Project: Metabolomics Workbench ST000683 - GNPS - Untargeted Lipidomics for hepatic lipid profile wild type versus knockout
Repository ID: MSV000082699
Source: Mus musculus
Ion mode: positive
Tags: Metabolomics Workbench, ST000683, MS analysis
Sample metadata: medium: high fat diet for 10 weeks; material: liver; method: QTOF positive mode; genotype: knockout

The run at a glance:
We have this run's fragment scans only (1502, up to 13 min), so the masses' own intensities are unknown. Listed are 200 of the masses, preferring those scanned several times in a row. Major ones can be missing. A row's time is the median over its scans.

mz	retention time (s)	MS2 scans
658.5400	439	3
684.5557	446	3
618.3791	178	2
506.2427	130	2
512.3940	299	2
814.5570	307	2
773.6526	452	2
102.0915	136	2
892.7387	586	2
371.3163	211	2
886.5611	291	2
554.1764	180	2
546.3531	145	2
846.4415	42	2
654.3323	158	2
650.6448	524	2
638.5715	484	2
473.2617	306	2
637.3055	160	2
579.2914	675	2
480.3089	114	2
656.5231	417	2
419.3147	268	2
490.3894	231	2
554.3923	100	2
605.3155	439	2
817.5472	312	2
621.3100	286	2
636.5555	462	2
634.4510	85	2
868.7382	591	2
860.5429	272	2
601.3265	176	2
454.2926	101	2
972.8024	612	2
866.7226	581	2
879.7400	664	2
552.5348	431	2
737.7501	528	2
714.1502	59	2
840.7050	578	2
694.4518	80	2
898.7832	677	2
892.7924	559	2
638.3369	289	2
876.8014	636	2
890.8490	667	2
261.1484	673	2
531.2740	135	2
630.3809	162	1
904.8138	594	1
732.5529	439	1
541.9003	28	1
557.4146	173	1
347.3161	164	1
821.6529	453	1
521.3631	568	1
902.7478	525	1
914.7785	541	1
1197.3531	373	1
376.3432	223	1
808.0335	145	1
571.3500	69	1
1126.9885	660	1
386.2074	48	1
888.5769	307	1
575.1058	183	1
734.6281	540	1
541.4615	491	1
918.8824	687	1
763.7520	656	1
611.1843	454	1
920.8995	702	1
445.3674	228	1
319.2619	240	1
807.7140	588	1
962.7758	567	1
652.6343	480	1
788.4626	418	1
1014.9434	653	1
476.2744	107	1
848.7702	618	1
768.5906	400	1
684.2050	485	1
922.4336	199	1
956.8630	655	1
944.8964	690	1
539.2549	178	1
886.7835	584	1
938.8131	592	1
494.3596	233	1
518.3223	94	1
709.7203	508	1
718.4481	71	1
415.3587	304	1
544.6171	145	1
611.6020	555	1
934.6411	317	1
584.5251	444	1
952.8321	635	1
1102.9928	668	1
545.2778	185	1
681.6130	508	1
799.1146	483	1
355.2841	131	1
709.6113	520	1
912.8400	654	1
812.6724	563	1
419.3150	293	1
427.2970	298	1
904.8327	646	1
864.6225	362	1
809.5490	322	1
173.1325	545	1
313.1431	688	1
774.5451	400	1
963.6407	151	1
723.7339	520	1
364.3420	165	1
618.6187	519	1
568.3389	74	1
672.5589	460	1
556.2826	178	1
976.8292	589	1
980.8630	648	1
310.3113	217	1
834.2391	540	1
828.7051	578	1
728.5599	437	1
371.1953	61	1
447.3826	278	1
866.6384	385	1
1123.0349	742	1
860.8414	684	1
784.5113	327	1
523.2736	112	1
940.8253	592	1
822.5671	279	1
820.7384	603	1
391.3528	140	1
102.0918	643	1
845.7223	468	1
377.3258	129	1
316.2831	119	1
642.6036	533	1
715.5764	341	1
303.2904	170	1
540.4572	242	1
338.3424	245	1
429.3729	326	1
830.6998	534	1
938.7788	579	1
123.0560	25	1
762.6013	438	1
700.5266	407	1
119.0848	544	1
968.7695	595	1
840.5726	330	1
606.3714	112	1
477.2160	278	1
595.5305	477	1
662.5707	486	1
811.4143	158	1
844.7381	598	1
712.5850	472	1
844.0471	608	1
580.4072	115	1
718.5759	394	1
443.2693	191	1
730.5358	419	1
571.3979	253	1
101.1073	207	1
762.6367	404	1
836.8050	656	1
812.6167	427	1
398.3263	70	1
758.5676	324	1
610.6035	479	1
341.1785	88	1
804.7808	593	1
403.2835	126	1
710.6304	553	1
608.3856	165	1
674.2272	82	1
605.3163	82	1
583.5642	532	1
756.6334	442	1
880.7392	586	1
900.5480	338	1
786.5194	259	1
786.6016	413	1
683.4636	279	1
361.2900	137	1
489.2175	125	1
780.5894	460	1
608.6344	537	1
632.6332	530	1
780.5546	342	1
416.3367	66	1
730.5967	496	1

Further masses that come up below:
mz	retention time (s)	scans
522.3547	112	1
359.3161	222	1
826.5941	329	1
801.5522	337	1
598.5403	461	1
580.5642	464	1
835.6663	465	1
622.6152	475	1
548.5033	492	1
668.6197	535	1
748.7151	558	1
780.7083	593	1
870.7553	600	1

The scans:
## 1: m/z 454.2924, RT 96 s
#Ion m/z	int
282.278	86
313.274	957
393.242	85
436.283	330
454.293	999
Fragments: 436.283 C21H43NO6P+, 313.274 C19H37O3+. Level 3: LPE 16:0 | C21H44NO7P | [M+H]+.

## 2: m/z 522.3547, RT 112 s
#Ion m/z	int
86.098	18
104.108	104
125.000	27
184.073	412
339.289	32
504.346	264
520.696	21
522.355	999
lysophosphatidylcholine; LPC 18:1; C26H52NO7P; [M+H]+.

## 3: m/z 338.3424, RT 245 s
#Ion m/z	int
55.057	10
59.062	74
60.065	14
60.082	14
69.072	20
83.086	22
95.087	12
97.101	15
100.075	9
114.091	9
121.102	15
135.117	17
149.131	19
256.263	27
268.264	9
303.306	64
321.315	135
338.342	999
Neutral losses: NH3 to 321.315, H2O + NH3 to 303.306. Likely the lipid FA 22:1 amide (C22H43NO, [M+H]+).

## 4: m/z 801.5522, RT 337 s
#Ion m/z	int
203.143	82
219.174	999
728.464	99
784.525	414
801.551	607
Neutral losses: NH3 to 784.525. Assigned product ions: 784.525 C48H70N3O6+, 728.464 C44H62N3O6+, 219.174 C15H23O+, 203.143 C14H19O+. Tentatively Irganox 3114, CC(C)(C)c1cc(Cn2c(=O)n(Cc3cc(C(C)(C)C)c(O)c(C(C)(C)C)c3)c(=O)n(Cc3cc(C(C)(C)C)c(O)c(C(C)(C)C)c3)c2=O)cc(C(C)(C)C)c1O (C48H69N3O6, [M+NH4]+).
Chance of each structure for C48H69N3O6 [M+NH4]+:
  Irganox 3114, CC(C)(C)c1cc(Cn2c(=O)n(Cc3cc(C(C)(C)C)c(O)c(C(C)(C)C)c3)c(=O)n(Cc3cc(C(C)(C)C)c(O)c(C(C)(C)C)c3)c2=O)cc(C(C)(C)C)c1O 0.66
  not listed 0.34

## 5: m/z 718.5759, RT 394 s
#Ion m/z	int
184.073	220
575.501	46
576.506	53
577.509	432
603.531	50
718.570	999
[M+H]+ of PC O-32:1, C40H80NO7P (rule-based lipid annotation).

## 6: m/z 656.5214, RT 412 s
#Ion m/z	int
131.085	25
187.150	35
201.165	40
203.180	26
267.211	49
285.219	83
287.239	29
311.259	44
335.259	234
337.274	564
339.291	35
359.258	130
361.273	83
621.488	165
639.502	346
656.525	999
Assigned ions: 639.502 C41H67O5+, 337.274 C21H37O3+, 335.259 C21H35O3+. DG 38:7, C41H66O5, [M+NH4]+; diacylglycerol by its class-specific fragments.

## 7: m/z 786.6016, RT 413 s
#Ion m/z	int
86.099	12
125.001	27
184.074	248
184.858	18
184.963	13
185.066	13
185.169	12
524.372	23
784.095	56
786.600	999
Level 3: PC 36:2 | C44H84NO8P | [M+H]+. Only the total of carbons and double bonds is known.

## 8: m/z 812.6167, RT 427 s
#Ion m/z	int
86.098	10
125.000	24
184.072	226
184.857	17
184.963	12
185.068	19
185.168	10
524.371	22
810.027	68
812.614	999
phosphatidylcholine; PC 38:3; C46H86NO8P; [M+H]+.

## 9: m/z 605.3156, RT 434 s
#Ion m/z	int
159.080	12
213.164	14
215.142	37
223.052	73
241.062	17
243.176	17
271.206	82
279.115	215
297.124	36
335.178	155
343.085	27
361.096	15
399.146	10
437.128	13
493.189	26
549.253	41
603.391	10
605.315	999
Assigned product ions: 335.178 C19H28O3P+, 271.206 C19H27O+, 223.052 C11H12O3P+, 215.142 C15H19O+. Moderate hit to Bis (2,4-di-tert-butylphenyl) pentaerythritol diphosphite, CC(C)(C)c1ccc(OP2OCC3(CO2)COP(Oc2ccc(C(C)(C)C)cc2C(C)(C)C)OC3)c(C(C)(C)C)c1; C33H50O6P2 as [M+H]+. The formula is firmer than the structure.

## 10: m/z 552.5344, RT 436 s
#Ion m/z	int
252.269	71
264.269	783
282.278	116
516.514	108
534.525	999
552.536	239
Fragment formulas: 534.525 C35H68NO2+, 516.514 C35H66NO+, 282.278 C18H36NO+, 264.269 C18H34N+, 252.269 C17H34N+. Cer 18:1;O2/17:0, C35H69NO3, [M+H]+; ceramide by its class-specific fragments.

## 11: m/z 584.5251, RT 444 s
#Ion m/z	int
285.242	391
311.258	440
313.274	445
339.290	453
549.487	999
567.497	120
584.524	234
Lipid: DG 32:1 (C35H66O5, [M+NH4]+).

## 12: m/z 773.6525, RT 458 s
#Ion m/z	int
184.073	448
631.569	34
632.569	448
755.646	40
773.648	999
Peaks explained: 755.646 C44H88N2O5P+, 184.073 C5H15NO4P+. SM 39:1;O2, C44H89N2O6P, [M+H]+; sphingomyelin by its class-specific fragments.

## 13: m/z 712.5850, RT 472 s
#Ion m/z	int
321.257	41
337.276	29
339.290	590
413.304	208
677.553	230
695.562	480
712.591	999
Lipid: DG 18:1_24:6 (C45H74O5, [M+NH4]+).

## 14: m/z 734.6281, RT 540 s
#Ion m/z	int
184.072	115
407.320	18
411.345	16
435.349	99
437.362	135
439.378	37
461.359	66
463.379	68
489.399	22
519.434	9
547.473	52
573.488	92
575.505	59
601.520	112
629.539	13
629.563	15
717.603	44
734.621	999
Lipid: TG 42:3 (C45H80O6, [M+NH4]+).

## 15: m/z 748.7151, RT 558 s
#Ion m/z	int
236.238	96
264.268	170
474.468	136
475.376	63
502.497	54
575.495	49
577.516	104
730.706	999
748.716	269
Neutral losses: H2O to 730.706. Tentatively the lipid Cer 48:2;O3 (C48H93NO4, [M+H]+).

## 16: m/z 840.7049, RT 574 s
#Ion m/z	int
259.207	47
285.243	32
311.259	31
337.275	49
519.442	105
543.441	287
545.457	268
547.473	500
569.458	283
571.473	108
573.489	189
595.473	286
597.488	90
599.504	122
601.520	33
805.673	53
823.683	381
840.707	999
Lipid: TG 50:6 (C53H90O6, [M+NH4]+).

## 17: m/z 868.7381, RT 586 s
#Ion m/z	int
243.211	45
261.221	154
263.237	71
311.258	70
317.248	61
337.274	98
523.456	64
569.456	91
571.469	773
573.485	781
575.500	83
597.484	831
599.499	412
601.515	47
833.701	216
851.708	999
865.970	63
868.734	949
Fragments: 851.708 C55H95O6+, 597.484 C39H65O4+, 573.485 C37H65O4+. Lipid: TG 52:6 (C55H94O6, [M+NH4]+).

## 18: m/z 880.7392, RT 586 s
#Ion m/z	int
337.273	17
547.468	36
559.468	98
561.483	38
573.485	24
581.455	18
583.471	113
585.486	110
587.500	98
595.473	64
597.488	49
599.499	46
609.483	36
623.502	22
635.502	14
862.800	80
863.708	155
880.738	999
Fragment formulas: 863.708 C56H95O6+, 587.500 C38H67O4+, 585.486 C38H65O4+, 583.471 C38H63O4+. Level 3: TG 53:7 | C56H94O6 | [M+NH4]+.

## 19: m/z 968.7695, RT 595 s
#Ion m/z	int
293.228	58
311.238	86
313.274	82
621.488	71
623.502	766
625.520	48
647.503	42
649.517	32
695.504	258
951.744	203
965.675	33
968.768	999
Lipid: TG 60:12 (C63H98O6, [M+NH4]+).

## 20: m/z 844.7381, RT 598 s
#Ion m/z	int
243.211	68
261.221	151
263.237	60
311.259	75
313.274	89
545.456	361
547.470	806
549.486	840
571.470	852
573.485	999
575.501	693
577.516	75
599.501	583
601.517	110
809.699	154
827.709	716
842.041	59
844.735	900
triacylglycerol; TG 50:4; C53H94O6; [M+NH4]+.

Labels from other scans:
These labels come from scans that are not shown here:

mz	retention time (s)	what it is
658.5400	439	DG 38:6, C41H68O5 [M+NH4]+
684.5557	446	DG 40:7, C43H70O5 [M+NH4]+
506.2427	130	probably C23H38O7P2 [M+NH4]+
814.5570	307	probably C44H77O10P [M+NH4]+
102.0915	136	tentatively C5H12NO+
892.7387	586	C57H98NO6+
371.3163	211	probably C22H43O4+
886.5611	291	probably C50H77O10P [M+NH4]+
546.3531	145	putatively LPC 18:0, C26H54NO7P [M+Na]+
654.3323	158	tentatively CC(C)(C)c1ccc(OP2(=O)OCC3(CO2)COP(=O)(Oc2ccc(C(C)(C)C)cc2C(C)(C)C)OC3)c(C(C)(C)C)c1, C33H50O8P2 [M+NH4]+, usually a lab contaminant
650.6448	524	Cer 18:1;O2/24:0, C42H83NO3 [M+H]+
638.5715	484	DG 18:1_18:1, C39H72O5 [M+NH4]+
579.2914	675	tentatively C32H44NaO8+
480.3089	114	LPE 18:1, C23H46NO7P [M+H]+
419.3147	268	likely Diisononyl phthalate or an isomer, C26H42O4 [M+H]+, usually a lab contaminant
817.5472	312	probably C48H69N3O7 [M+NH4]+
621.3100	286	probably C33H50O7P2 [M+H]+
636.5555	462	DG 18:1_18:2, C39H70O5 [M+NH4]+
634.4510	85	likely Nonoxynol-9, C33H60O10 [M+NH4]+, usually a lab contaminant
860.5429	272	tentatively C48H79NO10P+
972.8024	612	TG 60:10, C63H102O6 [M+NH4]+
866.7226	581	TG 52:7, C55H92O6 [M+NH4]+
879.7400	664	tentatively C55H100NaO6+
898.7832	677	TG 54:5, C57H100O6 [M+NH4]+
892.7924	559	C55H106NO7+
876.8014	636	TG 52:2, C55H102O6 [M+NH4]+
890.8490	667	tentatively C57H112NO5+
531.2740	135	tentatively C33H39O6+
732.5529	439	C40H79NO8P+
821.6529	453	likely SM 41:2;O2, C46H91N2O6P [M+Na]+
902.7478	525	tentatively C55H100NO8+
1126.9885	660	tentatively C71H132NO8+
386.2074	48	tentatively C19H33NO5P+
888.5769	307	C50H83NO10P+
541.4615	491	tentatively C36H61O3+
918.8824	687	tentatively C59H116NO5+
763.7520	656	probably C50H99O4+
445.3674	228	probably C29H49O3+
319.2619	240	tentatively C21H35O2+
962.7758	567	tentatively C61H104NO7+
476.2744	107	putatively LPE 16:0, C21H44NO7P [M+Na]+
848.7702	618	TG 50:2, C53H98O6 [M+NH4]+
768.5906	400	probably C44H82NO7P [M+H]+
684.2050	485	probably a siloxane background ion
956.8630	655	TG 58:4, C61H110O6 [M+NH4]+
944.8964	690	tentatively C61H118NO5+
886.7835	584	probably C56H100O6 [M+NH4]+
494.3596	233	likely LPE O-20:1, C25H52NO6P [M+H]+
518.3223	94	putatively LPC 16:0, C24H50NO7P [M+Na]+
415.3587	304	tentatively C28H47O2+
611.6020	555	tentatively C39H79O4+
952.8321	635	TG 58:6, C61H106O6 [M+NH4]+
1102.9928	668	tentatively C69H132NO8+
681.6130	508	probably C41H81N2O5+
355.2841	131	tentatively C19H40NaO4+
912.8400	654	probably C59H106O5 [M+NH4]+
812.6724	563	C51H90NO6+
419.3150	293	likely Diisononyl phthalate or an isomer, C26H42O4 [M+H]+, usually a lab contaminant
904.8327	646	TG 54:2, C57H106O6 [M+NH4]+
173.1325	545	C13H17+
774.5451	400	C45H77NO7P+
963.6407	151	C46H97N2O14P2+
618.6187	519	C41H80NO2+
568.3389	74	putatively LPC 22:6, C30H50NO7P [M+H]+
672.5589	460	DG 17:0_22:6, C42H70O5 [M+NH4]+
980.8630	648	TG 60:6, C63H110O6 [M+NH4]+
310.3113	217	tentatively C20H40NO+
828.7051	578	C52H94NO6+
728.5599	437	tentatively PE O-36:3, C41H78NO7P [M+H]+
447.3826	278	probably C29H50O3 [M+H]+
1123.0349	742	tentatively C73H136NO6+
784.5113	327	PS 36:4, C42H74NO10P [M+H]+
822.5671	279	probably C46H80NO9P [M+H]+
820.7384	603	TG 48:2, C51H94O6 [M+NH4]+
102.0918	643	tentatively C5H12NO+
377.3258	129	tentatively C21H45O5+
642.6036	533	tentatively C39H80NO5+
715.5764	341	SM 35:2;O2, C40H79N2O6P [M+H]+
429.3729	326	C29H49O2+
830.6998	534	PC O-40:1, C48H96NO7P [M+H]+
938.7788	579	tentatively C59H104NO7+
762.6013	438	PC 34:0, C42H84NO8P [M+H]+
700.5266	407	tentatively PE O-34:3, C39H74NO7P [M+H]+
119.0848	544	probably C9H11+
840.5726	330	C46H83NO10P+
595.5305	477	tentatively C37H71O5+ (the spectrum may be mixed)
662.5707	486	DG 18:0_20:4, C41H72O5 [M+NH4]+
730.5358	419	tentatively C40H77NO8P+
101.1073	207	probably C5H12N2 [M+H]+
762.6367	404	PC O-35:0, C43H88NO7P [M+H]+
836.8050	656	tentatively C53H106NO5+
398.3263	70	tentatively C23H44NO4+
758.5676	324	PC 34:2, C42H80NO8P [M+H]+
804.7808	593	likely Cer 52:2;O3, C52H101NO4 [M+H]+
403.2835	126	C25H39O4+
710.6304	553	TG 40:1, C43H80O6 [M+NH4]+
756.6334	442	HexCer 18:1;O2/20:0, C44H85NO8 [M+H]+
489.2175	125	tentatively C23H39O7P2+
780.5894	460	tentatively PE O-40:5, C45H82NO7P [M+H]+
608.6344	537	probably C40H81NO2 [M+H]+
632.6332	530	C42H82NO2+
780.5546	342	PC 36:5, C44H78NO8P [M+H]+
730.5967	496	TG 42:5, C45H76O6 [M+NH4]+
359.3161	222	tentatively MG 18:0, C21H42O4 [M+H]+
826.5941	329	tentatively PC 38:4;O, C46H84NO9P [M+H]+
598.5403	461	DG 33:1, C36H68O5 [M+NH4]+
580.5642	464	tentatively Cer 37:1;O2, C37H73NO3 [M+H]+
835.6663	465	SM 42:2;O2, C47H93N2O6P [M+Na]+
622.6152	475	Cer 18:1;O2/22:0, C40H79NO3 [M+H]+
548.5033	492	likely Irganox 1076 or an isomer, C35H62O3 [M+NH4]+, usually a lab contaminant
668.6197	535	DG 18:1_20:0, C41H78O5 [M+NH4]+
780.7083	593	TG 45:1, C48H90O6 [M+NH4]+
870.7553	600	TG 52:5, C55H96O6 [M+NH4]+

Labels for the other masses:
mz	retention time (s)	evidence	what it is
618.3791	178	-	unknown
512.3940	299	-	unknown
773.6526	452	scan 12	SM 39:1;O2, C44H89N2O6P [M+H]+
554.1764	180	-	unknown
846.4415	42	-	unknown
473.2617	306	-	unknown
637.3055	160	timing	probably [M+H]+ of the molecule that gives 654.3323 (C33H50O8P2), usually a lab contaminant
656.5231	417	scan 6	DG 38:7, C41H66O5 [M+NH4]+
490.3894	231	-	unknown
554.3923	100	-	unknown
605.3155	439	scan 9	tentatively Bis (2,4-di-tert-butylphenyl) pentaerythritol diphosphite or an isomer, C33H50O6P2 [M+H]+, usually a lab contaminant
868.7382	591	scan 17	TG 52:6, C55H94O6 [M+NH4]+
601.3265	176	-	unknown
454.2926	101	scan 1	LPE 16:0, C21H44NO7P [M+H]+
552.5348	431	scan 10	Cer 18:1;O2/17:0, C35H69NO3 [M+H]+
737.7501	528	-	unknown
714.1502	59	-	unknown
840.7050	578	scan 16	TG 50:6, C53H90O6 [M+NH4]+
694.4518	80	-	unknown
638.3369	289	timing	probably [M+NH4]+ of the molecule that gives 621.3100 (C33H50O7P2)
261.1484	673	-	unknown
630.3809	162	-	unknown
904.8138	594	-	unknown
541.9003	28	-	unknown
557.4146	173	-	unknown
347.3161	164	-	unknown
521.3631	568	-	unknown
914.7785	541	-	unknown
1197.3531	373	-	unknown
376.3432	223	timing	probably [M+NH4]+ of the molecule that gives 359.3161 (tentatively MG 18:0)
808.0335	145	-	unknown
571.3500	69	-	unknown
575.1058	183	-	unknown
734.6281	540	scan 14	TG 42:3, C45H80O6 [M+NH4]+
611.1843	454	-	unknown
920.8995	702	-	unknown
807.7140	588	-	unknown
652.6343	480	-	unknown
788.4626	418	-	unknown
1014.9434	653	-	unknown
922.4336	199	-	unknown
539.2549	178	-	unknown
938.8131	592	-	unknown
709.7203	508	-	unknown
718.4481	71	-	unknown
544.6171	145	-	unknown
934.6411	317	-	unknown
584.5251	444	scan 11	DG 32:1, C35H66O5 [M+NH4]+
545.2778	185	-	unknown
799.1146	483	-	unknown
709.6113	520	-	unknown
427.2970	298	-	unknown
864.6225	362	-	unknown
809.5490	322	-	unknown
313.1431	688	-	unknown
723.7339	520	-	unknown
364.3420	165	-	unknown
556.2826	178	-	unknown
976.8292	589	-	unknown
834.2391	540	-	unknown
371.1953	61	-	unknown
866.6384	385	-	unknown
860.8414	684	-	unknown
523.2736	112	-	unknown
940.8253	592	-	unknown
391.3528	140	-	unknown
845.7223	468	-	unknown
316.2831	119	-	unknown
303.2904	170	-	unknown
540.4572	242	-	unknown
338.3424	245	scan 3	likely FA 22:1 amide, C22H43NO [M+H]+, usually a lab contaminant
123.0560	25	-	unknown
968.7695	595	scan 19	TG 60:12, C63H98O6 [M+NH4]+
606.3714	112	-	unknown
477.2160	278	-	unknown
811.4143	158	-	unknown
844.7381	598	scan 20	TG 50:4, C53H94O6 [M+NH4]+
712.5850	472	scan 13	DG 18:1_24:6, C45H74O5 [M+NH4]+
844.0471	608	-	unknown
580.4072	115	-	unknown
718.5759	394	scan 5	PC O-32:1, C40H80NO7P [M+H]+
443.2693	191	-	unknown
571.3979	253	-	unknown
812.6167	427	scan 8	PC 38:3, C46H86NO8P [M+H]+
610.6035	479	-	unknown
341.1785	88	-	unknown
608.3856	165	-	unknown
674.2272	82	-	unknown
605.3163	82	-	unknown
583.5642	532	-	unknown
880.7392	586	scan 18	TG 53:7, C56H94O6 [M+NH4]+
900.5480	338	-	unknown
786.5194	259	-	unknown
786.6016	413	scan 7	PC 36:2, C44H84NO8P [M+H]+
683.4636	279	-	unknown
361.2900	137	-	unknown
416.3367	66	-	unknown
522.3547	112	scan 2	LPC 18:1, C26H52NO7P [M+H]+
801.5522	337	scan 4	tentatively Irganox 3114, C48H69N3O6 [M+NH4]+, usually a lab contaminant
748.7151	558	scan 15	tentatively Cer 48:2;O3, C48H93NO4 [M+H]+

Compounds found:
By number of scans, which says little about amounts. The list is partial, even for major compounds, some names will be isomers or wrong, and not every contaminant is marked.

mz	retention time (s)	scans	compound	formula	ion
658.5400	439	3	DG 38:6	C41H68O5	[M+NH4]+
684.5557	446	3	DG 40:7	C43H70O5	[M+NH4]+
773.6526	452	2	SM 39:1;O2	C44H89N2O6P	[M+H]+
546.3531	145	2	putatively LPC 18:0	C26H54NO7P	[M+Na]+
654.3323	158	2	tentatively CC(C)(C)c1ccc(OP2(=O)OCC3(CO2)COP(=O)(Oc2ccc(C(C)(C)C)cc2C(C)(C)C)OC3)c(C(C)(C)C)c1, usually a lab contaminant	C33H50O8P2	[M+NH4]+
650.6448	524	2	Cer 18:1;O2/24:0	C42H83NO3	[M+H]+
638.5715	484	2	DG 18:1_18:1	C39H72O5	[M+NH4]+
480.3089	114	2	LPE 18:1	C23H46NO7P	[M+H]+
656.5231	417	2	DG 38:7	C41H66O5	[M+NH4]+
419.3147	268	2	likely Diisononyl phthalate or an isomer, usually a lab contaminant	C26H42O4	[M+H]+
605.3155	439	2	tentatively Bis (2,4-di-tert-butylphenyl) pentaerythritol diphosphite or an isomer, usually a lab contaminant	C33H50O6P2	[M+H]+
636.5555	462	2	DG 18:1_18:2	C39H70O5	[M+NH4]+
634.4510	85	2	likely Nonoxynol-9, usually a lab contaminant	C33H60O10	[M+NH4]+
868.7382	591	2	TG 52:6	C55H94O6	[M+NH4]+
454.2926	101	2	LPE 16:0	C21H44NO7P	[M+H]+
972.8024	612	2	TG 60:10	C63H102O6	[M+NH4]+
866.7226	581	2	TG 52:7	C55H92O6	[M+NH4]+
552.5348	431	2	Cer 18:1;O2/17:0	C35H69NO3	[M+H]+
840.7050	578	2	TG 50:6	C53H90O6	[M+NH4]+
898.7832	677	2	TG 54:5	C57H100O6	[M+NH4]+
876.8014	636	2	TG 52:2	C55H102O6	[M+NH4]+
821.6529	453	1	likely SM 41:2;O2	C46H91N2O6P	[M+Na]+
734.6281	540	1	TG 42:3	C45H80O6	[M+NH4]+
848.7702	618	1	TG 50:2	C53H98O6	[M+NH4]+
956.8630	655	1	TG 58:4	C61H110O6	[M+NH4]+
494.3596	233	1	likely LPE O-20:1	C25H52NO6P	[M+H]+
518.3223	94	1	putatively LPC 16:0	C24H50NO7P	[M+Na]+
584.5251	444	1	DG 32:1	C35H66O5	[M+NH4]+
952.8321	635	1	TG 58:6	C61H106O6	[M+NH4]+
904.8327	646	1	TG 54:2	C57H106O6	[M+NH4]+
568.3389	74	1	putatively LPC 22:6	C30H50NO7P	[M+H]+
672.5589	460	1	DG 17:0_22:6	C42H70O5	[M+NH4]+
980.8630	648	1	TG 60:6	C63H110O6	[M+NH4]+
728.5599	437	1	tentatively PE O-36:3	C41H78NO7P	[M+H]+
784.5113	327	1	PS 36:4	C42H74NO10P	[M+H]+
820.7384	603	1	TG 48:2	C51H94O6	[M+NH4]+
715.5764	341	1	SM 35:2;O2	C40H79N2O6P	[M+H]+
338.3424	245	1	likely FA 22:1 amide, usually a lab contaminant	C22H43NO	[M+H]+
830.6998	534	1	PC O-40:1	C48H96NO7P	[M+H]+
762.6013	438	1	PC 34:0	C42H84NO8P	[M+H]+
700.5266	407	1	tentatively PE O-34:3	C39H74NO7P	[M+H]+
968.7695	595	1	TG 60:12	C63H98O6	[M+NH4]+
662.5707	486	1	DG 18:0_20:4	C41H72O5	[M+NH4]+
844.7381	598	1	TG 50:4	C53H94O6	[M+NH4]+
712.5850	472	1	DG 18:1_24:6	C45H74O5	[M+NH4]+
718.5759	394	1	PC O-32:1	C40H80NO7P	[M+H]+
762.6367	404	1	PC O-35:0	C43H88NO7P	[M+H]+
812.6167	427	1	PC 38:3	C46H86NO8P	[M+H]+
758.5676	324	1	PC 34:2	C42H80NO8P	[M+H]+
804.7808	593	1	likely Cer 52:2;O3	C52H101NO4	[M+H]+
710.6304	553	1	TG 40:1	C43H80O6	[M+NH4]+
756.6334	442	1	HexCer 18:1;O2/20:0	C44H85NO8	[M+H]+
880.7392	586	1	TG 53:7	C56H94O6	[M+NH4]+
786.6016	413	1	PC 36:2	C44H84NO8P	[M+H]+
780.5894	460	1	tentatively PE O-40:5	C45H82NO7P	[M+H]+
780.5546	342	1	PC 36:5	C44H78NO8P	[M+H]+
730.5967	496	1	TG 42:5	C45H76O6	[M+NH4]+
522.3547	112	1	LPC 18:1	C26H52NO7P	[M+H]+
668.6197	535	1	DG 18:1_20:0	C41H78O5	[M+NH4]+
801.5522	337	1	tentatively Irganox 3114, usually a lab contaminant	C48H69N3O6	[M+NH4]+
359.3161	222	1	tentatively MG 18:0	C21H42O4	[M+H]+
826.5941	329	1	tentatively PC 38:4;O	C46H84NO9P	[M+H]+
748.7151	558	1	tentatively Cer 48:2;O3	C48H93NO4	[M+H]+
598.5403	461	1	DG 33:1	C36H68O5	[M+NH4]+
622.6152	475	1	Cer 18:1;O2/22:0	C40H79NO3	[M+H]+
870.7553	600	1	TG 52:5	C55H96O6	[M+NH4]+
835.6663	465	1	SM 42:2;O2	C47H93N2O6P	[M+Na]+
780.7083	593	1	TG 45:1	C48H90O6	[M+NH4]+
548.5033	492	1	likely Irganox 1076 or an isomer, usually a lab contaminant	C35H62O3	[M+NH4]+
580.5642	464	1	tentatively Cer 37:1;O2	C37H73NO3	[M+H]+